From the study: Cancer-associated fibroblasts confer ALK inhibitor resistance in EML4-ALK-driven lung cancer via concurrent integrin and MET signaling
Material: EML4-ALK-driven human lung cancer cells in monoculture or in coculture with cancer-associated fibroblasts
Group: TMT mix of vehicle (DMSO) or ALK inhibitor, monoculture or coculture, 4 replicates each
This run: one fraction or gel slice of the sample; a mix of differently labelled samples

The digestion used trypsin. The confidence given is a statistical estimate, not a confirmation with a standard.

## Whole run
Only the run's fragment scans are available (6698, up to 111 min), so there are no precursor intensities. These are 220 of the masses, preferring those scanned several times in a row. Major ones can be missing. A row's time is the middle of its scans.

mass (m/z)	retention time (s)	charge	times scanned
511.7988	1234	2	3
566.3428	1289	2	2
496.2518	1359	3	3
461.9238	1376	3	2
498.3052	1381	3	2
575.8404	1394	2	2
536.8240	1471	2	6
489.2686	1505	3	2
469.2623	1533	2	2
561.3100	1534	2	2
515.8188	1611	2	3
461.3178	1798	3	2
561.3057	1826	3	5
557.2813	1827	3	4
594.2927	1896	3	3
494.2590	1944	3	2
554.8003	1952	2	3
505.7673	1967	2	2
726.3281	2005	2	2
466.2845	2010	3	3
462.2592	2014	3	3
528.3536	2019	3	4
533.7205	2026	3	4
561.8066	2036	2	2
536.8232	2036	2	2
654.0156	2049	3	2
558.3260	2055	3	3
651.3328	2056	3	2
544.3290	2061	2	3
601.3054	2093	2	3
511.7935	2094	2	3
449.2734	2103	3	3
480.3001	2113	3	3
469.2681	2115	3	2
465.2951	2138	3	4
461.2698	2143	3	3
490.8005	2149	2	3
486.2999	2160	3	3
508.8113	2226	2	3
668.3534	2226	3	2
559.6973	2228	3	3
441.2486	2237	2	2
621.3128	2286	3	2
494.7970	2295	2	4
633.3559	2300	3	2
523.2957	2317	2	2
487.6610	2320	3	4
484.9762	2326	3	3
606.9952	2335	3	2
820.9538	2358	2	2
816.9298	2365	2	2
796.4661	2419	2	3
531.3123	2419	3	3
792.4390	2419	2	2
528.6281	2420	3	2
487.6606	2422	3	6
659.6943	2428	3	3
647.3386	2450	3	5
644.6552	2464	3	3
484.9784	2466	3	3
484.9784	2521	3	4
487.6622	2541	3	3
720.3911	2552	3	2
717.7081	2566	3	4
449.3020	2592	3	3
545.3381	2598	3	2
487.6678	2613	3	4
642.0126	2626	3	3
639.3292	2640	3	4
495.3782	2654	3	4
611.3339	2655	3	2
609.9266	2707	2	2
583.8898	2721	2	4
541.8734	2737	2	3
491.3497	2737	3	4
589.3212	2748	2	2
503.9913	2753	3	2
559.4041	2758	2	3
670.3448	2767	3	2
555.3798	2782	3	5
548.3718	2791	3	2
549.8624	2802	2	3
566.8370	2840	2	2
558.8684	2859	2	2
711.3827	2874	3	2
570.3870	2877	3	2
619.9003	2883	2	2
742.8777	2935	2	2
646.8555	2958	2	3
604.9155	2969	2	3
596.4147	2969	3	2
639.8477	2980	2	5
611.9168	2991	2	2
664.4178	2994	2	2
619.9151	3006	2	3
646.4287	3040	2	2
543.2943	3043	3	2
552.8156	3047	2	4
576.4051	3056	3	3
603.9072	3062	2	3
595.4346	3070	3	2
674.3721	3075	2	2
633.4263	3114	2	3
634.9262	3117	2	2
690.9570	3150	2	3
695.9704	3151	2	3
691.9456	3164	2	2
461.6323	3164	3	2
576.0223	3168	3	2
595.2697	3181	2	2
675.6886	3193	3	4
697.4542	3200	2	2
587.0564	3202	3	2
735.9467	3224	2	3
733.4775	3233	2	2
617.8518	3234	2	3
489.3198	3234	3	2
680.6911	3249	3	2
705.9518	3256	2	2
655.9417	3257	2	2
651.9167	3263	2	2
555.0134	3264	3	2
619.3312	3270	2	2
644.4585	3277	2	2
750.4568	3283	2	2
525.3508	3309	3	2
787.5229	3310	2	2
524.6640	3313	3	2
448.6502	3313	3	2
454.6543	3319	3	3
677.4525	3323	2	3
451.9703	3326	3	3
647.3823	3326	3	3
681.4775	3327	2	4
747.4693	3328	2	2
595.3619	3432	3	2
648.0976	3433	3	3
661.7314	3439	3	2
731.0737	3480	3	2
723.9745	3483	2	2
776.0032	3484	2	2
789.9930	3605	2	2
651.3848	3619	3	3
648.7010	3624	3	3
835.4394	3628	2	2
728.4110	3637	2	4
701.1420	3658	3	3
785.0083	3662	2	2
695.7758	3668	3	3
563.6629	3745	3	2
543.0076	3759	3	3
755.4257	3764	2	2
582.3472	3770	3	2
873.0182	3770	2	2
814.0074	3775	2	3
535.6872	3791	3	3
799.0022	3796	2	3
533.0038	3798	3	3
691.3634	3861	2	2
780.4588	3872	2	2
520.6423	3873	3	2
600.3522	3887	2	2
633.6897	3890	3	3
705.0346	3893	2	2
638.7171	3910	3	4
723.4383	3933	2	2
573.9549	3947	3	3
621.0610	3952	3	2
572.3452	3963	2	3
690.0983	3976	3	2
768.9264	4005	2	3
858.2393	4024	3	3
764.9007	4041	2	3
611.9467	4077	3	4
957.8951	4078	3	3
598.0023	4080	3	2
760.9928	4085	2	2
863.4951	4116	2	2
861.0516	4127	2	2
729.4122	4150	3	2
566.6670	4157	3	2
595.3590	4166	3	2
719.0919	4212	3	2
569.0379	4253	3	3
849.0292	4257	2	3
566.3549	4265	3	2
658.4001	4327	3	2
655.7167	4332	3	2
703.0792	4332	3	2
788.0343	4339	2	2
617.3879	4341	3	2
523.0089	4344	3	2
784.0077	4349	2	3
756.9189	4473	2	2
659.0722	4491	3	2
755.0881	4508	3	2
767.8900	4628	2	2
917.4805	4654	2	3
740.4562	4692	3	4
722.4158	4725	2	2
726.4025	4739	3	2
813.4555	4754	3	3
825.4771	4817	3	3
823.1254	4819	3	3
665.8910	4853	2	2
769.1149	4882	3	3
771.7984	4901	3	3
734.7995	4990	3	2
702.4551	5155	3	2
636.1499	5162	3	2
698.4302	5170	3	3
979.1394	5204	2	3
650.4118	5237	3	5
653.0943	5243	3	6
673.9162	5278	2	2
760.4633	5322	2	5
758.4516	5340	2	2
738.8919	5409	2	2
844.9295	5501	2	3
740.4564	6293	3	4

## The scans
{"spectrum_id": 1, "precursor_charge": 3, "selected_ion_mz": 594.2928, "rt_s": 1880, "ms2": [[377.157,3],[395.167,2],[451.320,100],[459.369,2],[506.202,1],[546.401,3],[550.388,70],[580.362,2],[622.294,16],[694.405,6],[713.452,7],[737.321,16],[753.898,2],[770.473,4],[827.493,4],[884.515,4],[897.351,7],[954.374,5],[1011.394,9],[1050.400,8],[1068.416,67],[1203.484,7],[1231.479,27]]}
Best match: HEQNIDC(cam)GGGYVK(tmtpro)
Confidence: confident, 99%
Assignments:
- 451.320: y1
- 550.388: y2
- 1068.416: b10
- 1231.479: b11
- 737.321: b6
- 622.294: b5
- 1011.394: b9
- 1050.400: b10-H2O
- 897.351: b7
- 1203.484: a11
- 713.452: y3
- 954.374: b8
- 770.473: y4
- 827.493: y5
- 884.515: y6
- 377.157: b3-H2O
- 395.167: b3
- 506.202: b9++

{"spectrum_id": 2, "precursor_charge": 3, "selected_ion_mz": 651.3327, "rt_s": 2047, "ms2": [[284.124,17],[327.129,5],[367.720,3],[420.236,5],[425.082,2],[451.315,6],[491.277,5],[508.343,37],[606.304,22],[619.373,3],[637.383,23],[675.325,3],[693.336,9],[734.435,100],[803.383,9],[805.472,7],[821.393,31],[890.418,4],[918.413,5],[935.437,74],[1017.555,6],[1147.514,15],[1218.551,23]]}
Best match: (tmtpro)-DADSQNPDAPEGK(tmtpro)
Confidence: confident, 99%
Assignments:
- 734.435: y4
- 935.437: b6
- 508.343: y2
- 821.393: b5
- 1218.551: b9
- 637.383: y3
- 606.304: b3
- 284.124: int PDA
- 1147.514: b8
- 693.336: b4
- 803.383: b5-H2O
- 805.472: y5
- 1017.555: y7
- 451.315: y1
- 918.413: b6-NH3
- 491.277: b2
- 420.236: b1
- 327.129: int NPD
- 675.325: b4-H2O
- 619.373: y3-H2O
- 367.720: y4++

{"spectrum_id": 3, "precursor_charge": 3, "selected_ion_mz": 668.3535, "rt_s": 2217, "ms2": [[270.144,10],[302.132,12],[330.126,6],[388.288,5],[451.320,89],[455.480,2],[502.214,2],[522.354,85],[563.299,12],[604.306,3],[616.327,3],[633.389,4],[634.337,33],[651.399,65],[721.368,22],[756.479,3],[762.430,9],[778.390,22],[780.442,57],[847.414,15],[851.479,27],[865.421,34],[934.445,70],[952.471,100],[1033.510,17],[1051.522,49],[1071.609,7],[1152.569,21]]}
Best match: (tmtpro)-EEASGSSVTAEEAK(tmtpro)
Confidence: confident, 99%
Assignments:
- 451.320: y1
- 522.354: y2
- 934.445: b7-H2O
- 651.399: y3
- 780.442: y4
- 1051.522: b8
- 865.421: b6
- 634.337: b3
- 851.479: y5
- 721.368: b4
- 778.390: b5
- 1152.569: b9
- 1033.510: b8-H2O
- 847.414: b6-H2O
- 563.299: b2
- 302.132: int TAE
- 762.430: y4-H2O
- 633.389: y3-H2O
- 616.327: b3-H2O

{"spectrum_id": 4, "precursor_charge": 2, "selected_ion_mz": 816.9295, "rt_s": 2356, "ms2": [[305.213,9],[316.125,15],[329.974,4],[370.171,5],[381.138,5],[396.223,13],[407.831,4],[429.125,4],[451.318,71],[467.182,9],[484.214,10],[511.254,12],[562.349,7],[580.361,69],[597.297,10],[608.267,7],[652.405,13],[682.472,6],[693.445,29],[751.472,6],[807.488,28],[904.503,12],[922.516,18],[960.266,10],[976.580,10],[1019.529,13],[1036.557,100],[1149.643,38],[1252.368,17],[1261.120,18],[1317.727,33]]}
Best match: NSNPALNDNLEK(tmtpro)
Confidence: confident, 99%
Assignments:
- 1036.557: y6
- 451.318: y1
- 580.361: y2
- 1149.643: y7
- 1317.727: y9
- 693.445: y3
- 807.488: y4
- 922.516: y5
- 316.125: b3
- 396.223: int NPAL
- 1019.529: y6-NH3
- 904.503: y5-H2O
- 484.214: b5
- 597.297: b6
- 305.213: tag ion
- 562.349: y2-H2O
- 370.171: int SNPA

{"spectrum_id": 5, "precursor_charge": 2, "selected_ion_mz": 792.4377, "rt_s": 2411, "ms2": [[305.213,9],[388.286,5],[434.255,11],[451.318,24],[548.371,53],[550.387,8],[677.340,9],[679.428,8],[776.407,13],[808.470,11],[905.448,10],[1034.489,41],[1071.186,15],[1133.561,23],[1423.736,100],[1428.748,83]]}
Best match: (tmtpro)-ENEVEEVK(tmtpro)
Confidence: fairly confident, 90%
Assignments:
- 1034.489: b6
- 451.318: y1
- 1133.561: b7
- 776.407: b4
- 434.255: b1
- 808.470: y4
- 905.448: b5
- 305.213: tag ion
- 677.340: b3
- 550.387: y2
- 679.428: y3

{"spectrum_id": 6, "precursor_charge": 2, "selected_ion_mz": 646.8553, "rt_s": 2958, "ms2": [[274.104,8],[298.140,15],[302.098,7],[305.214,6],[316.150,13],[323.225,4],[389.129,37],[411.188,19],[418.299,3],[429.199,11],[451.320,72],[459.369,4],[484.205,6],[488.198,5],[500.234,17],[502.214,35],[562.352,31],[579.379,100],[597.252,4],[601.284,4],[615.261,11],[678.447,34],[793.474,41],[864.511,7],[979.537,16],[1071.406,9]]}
Best match: (ac)-ALSDADVQK(tmtpro)
Confidence: confident, 99%
Assignments:
- 579.379: y2
- 451.320: y1
- 793.474: y4
- 389.129: int SDAD
- 678.447: y3
- 562.352: y2-NH3
- 411.188: b4-H2O
- 500.234: b5
- 979.537: y6
- 298.140: int LSD-H2O
- 316.150: int LSD
- 429.199: b4
- 615.261: b6
- 274.104: int SDA
- 302.098: int DAD
- 864.511: y5
- 305.214: tag ion
- 597.252: b6-H2O

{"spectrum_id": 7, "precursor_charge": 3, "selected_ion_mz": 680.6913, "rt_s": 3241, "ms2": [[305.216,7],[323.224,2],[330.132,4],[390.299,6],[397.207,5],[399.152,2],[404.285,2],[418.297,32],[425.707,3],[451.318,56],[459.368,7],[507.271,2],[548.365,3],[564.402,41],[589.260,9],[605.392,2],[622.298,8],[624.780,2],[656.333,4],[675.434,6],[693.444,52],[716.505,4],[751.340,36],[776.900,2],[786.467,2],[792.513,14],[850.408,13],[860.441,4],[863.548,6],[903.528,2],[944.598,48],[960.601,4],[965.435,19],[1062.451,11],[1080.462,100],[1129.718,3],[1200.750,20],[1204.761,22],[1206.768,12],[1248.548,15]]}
Best match: (tmtpro)-SDDEVDDPAVELK(tmtpro)
Confidence: confident, 99%
Assignments:
- 1080.462: b7
- 451.318: y1
- 693.444: y3
- 564.402: y2
- 751.340: b4
- 965.435: b6
- 1248.548: b9
- 792.513: y4
- 850.408: b5
- 1062.451: b7-H2O
- 622.298: b3
- 675.434: y3-H2O
- 863.548: y5
- 397.207: int PAVE
- 960.601: y6
- 507.271: b2
- 399.152: int DDPA

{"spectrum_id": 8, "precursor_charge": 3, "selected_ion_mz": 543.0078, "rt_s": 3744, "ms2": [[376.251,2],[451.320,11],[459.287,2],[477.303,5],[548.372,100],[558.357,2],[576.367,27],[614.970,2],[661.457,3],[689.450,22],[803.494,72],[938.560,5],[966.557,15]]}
Best match: (tmtpro)-ATVLNYLPK(tmtpro)
Confidence: confident, 99%
Assignments:
- 548.372: y2
- 803.494: b5
- 576.367: b3
- 689.450: b4
- 966.557: b6
- 451.320: y1
- 938.560: y5
- 477.303: b2
- 661.457: y3
- 376.251: b1
- 558.357: b3-H2O
- 459.287: b2-H2O

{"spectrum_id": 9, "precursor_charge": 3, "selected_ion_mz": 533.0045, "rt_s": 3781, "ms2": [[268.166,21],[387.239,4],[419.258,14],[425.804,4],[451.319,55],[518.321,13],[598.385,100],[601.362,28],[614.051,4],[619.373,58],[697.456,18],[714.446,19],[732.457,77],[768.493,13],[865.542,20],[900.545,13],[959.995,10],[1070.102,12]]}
Best match: (tmtpro)-NVTLPAVFK(tmtpro)
Confidence: confident, 99%
Assignments:
- 598.385: y2
- 732.457: b4
- 619.373: b3
- 451.319: y1
- 601.362: b3-H2O
- 268.166: int PAV
- 865.542: y5
- 714.446: b4-H2O
- 697.456: y3
- 419.258: b1
- 900.545: b6
- 768.493: y4
- 518.321: b2

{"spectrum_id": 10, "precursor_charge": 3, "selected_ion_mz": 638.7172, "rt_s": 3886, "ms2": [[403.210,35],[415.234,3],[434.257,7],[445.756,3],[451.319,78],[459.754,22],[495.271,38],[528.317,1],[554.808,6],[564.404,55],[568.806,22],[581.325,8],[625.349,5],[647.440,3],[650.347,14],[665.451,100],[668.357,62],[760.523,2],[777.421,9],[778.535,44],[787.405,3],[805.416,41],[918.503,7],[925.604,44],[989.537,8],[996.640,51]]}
Best match: (tmtpro)-EFSHIAFLTIK(tmtpro)
Confidence: confident, 99%
Assignments:
- 665.451: y3
- 451.319: y1
- 668.357: b3
- 564.404: y2
- 996.640: y6
- 778.535: y4
- 925.604: y5
- 805.416: b4
- 495.271: b6++
- 403.210: b4++
- 459.754: b5++
- 568.806: b7++
- 650.347: b3-H2O
- 777.421: a4
- 581.325: b2
- 989.537: b6
- 918.503: b5
- 434.257: b1
- 625.349: b8++
- 647.440: y3-H2O
- 787.405: b4-H2O
- 760.523: y4-H2O

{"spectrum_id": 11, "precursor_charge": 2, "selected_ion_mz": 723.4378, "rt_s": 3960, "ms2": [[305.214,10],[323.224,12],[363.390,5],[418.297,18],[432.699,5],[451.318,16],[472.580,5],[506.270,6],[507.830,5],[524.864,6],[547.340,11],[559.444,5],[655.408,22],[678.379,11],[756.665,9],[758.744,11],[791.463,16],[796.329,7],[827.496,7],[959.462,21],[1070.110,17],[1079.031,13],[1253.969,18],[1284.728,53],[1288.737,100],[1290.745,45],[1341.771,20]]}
Best match: (tmtpro)-LEMIGFK(tmtpro)
Confidence: fairly confident, 95%
Assignments:
- 655.408: y3
- 418.297: b1
- 791.463: b4
- 451.318: y1
- 547.340: b2
- 678.379: b3
- 305.214: tag ion

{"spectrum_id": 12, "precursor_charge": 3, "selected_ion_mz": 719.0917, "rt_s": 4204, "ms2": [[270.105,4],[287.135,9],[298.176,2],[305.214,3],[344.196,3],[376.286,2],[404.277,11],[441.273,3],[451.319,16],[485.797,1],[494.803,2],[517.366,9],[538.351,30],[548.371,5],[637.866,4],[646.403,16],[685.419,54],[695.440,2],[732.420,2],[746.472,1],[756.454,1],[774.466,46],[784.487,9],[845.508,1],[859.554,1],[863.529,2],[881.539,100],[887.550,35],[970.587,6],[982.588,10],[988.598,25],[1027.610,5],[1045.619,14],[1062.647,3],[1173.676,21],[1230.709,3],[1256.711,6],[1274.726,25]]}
Best match: (tmtpro)-VLEQLTGQTPVFSK(tmtpro)
Confidence: confident, 99%
Assignments:
- 881.539: y5
- 685.419: y3
- 774.466: b4
- 887.550: b5
- 538.351: y2
- 988.598: b6
- 1274.726: b9
- 1173.676: b8
- 646.403: b3
- 451.319: y1
- 1045.619: b7
- 404.277: b1
- 982.588: y6
- 517.366: b2
- 287.135: int TGQ
- 784.487: y4
- 1256.711: b9-H2O
- 970.587: b6-H2O
- 1027.610: b7-H2O
- 441.273: y5++
- 305.214: tag ion
- 344.196: int PVF
- 298.176: int TPV
- 863.529: y5-H2O
- 376.286: a1
- 746.472: a4
- 859.554: a5
- 756.454: b4-H2O

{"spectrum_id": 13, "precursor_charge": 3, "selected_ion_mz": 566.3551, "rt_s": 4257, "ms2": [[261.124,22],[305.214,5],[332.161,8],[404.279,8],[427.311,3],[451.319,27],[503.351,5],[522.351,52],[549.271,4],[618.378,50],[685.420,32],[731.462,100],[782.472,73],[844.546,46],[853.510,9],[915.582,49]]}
Best match: (tmtpro)-VVDLLAPYAK(tmtpro)
Confidence: confident, 99%
Assignments:
- 731.462: b4
- 782.472: y4
- 522.351: y2
- 618.378: b3
- 915.582: b6
- 844.546: b5
- 685.420: y3
- 451.319: y1
- 261.124: int PY
- 853.510: y5
- 404.279: b1
- 332.161: int APY
- 503.351: b2
- 305.214: tag ion

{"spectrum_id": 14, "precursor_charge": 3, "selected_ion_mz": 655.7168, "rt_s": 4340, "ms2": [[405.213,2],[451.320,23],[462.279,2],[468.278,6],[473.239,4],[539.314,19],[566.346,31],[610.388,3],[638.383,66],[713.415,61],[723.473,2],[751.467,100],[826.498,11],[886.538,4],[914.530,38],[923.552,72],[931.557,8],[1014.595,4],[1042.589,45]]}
Best match: (tmtpro)-YAVLYQPLFDK(tmtpro)
Confidence: confident, 99%
Assignments:
- 751.467: b4
- 923.552: y5
- 638.383: b3
- 713.415: y3
- 1042.589: b6
- 914.530: b5
- 566.346: y2
- 451.320: y1
- 539.314: b2
- 826.498: y4
- 468.278: b1
- 1014.595: a6
- 886.538: a5
- 473.239: int PLFD
- 610.388: a3
- 405.213: int LYQ
- 462.279: y5++
- 723.473: a4

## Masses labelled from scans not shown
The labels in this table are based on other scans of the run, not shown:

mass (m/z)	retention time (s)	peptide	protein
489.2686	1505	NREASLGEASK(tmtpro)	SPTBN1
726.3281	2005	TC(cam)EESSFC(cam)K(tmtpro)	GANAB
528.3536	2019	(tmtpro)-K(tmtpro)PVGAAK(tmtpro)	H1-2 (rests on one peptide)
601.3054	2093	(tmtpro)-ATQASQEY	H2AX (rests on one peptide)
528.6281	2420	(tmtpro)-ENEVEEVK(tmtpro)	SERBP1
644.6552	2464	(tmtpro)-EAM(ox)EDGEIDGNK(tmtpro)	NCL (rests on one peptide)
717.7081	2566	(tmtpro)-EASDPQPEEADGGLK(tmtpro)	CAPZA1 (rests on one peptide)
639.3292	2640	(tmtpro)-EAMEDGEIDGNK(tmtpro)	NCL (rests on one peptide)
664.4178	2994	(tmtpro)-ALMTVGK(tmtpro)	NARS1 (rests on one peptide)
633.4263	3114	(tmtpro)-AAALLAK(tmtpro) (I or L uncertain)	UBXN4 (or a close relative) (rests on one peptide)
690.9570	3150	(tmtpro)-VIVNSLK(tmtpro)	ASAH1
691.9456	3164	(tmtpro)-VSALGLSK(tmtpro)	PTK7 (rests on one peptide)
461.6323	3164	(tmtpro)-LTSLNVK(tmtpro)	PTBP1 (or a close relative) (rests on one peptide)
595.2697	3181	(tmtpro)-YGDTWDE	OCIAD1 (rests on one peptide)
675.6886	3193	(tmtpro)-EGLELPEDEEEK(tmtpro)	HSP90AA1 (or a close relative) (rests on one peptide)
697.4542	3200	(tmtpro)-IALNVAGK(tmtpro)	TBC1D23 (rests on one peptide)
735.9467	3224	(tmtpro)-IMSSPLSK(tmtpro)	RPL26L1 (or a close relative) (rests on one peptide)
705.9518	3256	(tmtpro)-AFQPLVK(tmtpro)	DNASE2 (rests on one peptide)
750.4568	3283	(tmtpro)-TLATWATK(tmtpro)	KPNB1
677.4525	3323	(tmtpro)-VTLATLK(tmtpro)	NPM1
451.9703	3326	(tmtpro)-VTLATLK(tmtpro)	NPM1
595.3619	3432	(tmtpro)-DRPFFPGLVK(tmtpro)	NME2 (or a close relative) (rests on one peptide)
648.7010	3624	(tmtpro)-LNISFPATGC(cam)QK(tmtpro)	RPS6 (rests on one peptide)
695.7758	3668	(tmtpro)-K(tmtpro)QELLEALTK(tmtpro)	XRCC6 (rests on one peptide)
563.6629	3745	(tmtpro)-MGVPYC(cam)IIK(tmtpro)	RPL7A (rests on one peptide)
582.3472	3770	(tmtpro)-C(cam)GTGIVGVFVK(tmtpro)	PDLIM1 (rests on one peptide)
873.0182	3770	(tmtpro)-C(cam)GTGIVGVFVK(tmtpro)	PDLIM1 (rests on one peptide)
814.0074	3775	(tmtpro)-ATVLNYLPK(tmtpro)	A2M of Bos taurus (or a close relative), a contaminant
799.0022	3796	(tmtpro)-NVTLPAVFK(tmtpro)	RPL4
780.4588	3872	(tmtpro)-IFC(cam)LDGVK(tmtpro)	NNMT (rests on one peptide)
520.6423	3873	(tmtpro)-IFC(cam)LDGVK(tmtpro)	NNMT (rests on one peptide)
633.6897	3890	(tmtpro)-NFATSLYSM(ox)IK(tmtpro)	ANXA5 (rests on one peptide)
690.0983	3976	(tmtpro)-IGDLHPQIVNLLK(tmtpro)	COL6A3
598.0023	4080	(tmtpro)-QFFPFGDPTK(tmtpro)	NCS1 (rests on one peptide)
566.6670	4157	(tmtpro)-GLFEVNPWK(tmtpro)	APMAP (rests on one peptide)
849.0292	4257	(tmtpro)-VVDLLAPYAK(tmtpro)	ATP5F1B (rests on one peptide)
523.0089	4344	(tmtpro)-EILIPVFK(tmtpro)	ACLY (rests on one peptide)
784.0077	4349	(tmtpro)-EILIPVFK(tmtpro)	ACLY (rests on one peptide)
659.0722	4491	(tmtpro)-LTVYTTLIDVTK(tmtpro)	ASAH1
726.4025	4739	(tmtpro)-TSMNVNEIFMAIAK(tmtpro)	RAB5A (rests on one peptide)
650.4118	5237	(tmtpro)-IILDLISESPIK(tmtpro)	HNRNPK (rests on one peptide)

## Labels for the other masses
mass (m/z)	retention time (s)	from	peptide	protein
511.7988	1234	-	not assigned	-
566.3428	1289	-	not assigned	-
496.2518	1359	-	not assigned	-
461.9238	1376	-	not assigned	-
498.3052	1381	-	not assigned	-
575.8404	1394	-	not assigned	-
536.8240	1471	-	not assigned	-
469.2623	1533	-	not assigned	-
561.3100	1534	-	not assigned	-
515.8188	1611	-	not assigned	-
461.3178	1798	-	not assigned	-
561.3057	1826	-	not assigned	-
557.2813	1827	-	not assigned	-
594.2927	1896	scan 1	HEQNIDC(cam)GGGYVK(tmtpro)	CALR
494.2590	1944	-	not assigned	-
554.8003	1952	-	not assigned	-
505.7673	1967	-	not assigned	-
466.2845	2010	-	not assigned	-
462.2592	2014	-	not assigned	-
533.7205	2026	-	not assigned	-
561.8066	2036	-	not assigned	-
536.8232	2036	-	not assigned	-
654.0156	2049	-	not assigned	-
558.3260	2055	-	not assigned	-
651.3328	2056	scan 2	(tmtpro)-DADSQNPDAPEGK(tmtpro)	COPA
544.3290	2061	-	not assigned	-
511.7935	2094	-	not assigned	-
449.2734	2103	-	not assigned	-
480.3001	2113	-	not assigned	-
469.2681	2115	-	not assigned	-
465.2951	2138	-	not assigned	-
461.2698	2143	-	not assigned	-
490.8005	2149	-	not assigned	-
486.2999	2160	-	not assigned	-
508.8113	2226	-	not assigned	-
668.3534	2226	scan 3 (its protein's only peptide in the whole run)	(tmtpro)-EEASGSSVTAEEAK(tmtpro)	XRCC5 (rests on one peptide)
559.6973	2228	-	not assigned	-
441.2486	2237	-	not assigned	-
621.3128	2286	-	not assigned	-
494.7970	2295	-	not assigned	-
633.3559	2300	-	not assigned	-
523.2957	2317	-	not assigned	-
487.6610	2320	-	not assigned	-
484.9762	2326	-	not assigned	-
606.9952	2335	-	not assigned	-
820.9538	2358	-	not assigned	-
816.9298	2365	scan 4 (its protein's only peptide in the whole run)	NSNPALNDNLEK(tmtpro)	CLIC1 (rests on one peptide)
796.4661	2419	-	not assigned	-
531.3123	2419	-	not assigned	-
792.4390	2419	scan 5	(tmtpro)-ENEVEEVK(tmtpro)	SERBP1
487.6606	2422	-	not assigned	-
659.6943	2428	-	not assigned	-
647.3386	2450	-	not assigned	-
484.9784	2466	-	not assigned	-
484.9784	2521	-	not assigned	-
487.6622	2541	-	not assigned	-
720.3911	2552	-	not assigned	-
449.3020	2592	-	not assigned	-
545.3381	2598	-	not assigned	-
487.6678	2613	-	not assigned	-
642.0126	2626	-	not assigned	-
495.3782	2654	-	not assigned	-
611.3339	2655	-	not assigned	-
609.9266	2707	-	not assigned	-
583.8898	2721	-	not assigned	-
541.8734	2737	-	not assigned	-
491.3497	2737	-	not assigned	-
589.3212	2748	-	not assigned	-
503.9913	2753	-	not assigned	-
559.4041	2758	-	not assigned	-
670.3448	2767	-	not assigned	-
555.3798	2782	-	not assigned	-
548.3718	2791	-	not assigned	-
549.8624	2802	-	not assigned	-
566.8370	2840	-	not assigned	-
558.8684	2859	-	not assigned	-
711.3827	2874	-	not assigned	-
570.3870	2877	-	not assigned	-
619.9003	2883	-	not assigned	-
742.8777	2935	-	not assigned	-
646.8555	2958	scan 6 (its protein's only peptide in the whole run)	(ac)-ALSDADVQK(tmtpro)	ATP6V1E1 (rests on one peptide)
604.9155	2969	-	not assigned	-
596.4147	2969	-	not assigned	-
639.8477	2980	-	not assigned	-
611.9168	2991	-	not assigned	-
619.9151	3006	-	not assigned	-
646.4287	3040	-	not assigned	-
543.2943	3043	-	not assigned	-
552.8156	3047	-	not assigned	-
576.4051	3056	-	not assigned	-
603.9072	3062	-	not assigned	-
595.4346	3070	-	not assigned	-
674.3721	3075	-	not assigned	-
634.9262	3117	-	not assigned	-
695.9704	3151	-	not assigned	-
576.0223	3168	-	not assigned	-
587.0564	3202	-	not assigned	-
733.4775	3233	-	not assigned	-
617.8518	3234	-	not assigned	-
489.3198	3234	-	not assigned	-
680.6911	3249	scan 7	(tmtpro)-SDDEVDDPAVELK(tmtpro)	COL6A3
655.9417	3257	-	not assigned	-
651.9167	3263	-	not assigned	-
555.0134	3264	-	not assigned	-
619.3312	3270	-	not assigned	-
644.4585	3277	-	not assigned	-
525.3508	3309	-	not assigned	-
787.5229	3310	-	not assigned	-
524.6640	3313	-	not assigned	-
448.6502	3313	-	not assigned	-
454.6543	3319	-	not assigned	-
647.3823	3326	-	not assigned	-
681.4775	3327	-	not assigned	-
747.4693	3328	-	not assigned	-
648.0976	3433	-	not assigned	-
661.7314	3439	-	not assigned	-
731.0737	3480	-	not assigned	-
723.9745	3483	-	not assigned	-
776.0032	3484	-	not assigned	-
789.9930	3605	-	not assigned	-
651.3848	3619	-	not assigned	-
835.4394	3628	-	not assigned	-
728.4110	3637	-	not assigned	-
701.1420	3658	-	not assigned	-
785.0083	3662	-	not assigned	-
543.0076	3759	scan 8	(tmtpro)-ATVLNYLPK(tmtpro)	A2M of Bos taurus (or a close relative), a contaminant
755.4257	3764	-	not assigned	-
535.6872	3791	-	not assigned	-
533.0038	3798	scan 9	(tmtpro)-NVTLPAVFK(tmtpro)	RPL4
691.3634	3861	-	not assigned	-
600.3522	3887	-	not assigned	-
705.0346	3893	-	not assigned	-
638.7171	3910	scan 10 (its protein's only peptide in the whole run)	(tmtpro)-EFSHIAFLTIK(tmtpro)	CTSA (rests on one peptide)
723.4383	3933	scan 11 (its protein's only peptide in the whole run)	(tmtpro)-LEMIGFK(tmtpro)	COG2 (rests on one peptide)
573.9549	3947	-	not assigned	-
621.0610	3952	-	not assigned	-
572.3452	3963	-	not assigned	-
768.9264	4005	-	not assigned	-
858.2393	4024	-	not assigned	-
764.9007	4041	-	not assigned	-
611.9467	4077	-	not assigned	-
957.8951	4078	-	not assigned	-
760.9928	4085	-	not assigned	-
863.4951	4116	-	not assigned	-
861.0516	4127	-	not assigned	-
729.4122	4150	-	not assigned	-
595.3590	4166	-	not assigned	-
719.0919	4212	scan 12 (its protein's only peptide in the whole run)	(tmtpro)-VLEQLTGQTPVFSK(tmtpro)	RPL11 (rests on one peptide)
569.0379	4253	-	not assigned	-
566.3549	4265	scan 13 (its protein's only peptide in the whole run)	(tmtpro)-VVDLLAPYAK(tmtpro)	ATP5F1B (rests on one peptide)
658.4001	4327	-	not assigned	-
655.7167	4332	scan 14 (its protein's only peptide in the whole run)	(tmtpro)-YAVLYQPLFDK(tmtpro)	NAP1L1 (rests on one peptide)
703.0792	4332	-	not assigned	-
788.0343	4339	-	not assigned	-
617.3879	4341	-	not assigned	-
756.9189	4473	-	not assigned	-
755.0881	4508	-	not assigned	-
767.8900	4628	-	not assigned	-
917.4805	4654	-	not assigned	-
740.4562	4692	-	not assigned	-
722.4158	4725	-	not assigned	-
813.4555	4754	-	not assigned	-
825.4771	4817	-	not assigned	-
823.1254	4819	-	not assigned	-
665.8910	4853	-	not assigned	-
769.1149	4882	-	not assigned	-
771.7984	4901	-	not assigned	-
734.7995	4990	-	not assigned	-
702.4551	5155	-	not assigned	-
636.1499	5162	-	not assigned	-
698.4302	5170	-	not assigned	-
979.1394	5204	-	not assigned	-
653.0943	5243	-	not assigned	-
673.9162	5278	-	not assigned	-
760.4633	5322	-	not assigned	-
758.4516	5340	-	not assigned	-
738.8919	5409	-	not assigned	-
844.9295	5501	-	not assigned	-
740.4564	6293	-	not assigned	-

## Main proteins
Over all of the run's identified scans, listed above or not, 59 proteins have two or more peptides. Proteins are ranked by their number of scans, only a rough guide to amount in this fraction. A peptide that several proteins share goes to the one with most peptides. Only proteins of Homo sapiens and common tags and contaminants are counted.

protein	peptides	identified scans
Large ribosomal subunit protein uL4 (RPL4, P36578)	2	7
Alpha-2-macroglobulin (A2M, Q7SIH1, Bos taurus), a common contaminant	2	7
Spectrin beta chain, non-erythrocytic 1 (SPTBN1, Q01082)	4	6
Nucleophosmin (NPM1, P06748)	2	6
Protein disulfide-isomerase (P4HB, P07237)	3	5
Collagen alpha-3(VI) chain (COL6A3, P12111)	2	5
Acid ceramidase (ASAH1, Q13510)	2	5
SERPINE1 mRNA-binding protein 1 (SERBP1, Q8NC51)	2	5
Importin subunit beta-1 (KPNB1, Q14974)	2	5
Coatomer subunit alpha (COPA, P53621)	3	4
Elongation factor 2 (EEF2, P13639)	3	4
Programmed cell death 6-interacting protein (PDCD6IP, Q8WUM4)	2	4
Myoferlin (MYOF, Q9NZM1)	3	3
Neutral alpha-glucosidase AB (GANAB, Q14697)	2	3
E3 ubiquitin-protein ligase UBR4 (UBR4, Q5T4S7)	2	3
Calreticulin (CALR, P27797)	2	3
Transferrin receptor protein 1 (TFRC, P02786)	2	3
Splicing factor 3B subunit 1 (SF3B1, O75533)	2	3
Sterol carrier protein 2 (SCP2, P22307)	2	3
Complement decay-accelerating factor (CD55, P08174)	2	3
Acetyl-CoA carboxylase 1 (ACACA, Q13085)	2	2
Centrosomal protein of 170 kDa (CEP170, Q5SW79)	2	2
HEAT repeat-containing protein 1 (HEATR1, Q9H583)	2	2
Importin-5 (IPO5, O00410)	2	2
Phosphoglycerate kinase 1 (PGK1, P00558)	2	2
RING finger protein 214 (RNF214, Q8ND24)	2	2
Non-selective voltage-gated ion channel VDAC1 (VDAC1, P21796)	2	2
Neuroblast differentiation-associated protein AHNAK (AHNAK, Q09666)	2	2
Coiled-coil domain-containing protein 50 (CCDC50, Q8IVM0)	2	2
Catenin alpha-1 (CTNNA1, P35221)	2	2
Secreted frizzled-related protein 1 (SFRP1, Q8N474)	2	2
Cytoskeleton-associated protein 5 (CKAP5, Q14008)	2	2
Cytoplasmic dynein 1 heavy chain 1 (DYNC1H1, Q14204)	2	2
Trifunctional enzyme subunit alpha, mitochondrial (HADHA, P40939)	2	2
E3 ubiquitin-protein ligase MYCBP2 (MYCBP2, O75592)	2	2
Glutaryl-CoA dehydrogenase, mitochondrial (GCDH, Q92947)	2	2
Methionine synthase (MTR, Q99707)	2	2
WD repeat-containing protein 44 (WDR44, Q5JSH3)	2	2
Cytochrome c oxidase copper chaperone (COX17, Q14061)	2	2
Thyroid receptor-interacting protein 11 (TRIP11, Q15643)	2	2
Translation initiation factor eIF2B subunit epsilon (EIF2B5, Q13144)	2	2
Glycolipid transfer protein (GLTP, Q9NZD2)	2	2
DNA-dependent protein kinase catalytic subunit (PRKDC, P78527)	2	2
Small ribosomal subunit protein eS19 (RPS19, P39019)	2	2
Splicing factor 3B subunit 3 (SF3B3, Q15393)	2	2
Nesprin-1 (SYNE1, Q8NF91)	2	2
Vinculin (VCL, P18206)	2	2
Myosin-9 (MYH9, P35579)	2	2
Tubulin alpha-1A chain (TUBA1A, Q71U36) (or a close relative)	2	2
Microtubule-actin cross-linking factor 1, isoforms 1/2/3/4/5 (MACF1, Q9UPN3)	2	2
Dolichyl-diphosphooligosaccharide--protein glycosyltransferase subunit 2 (RPN2, P04844)	2	2
U3 small nucleolar ribonucleoprotein protein MPP10 (MPHOSPH10, O00566)	2	2
Unconventional myosin-Va (MYO5A, Q9Y4I1)	2	2
Nexilin (NEXN, Q0ZGT2)	2	2
Bifunctional glutamate/proline--tRNA ligase (EPRS1, P07814)	2	2
Formin-binding protein 4 (FNBP4, Q8N3X1)	2	2
Heterochromatin protein 1-binding protein 3 (HP1BP3, Q5SSJ5)	2	2
Pinin (PNN, Q9H307)	2	2
Dolichyl-diphosphooligosaccharide--protein glycosyltransferase subunit 1 (RPN1, P04843)	2	2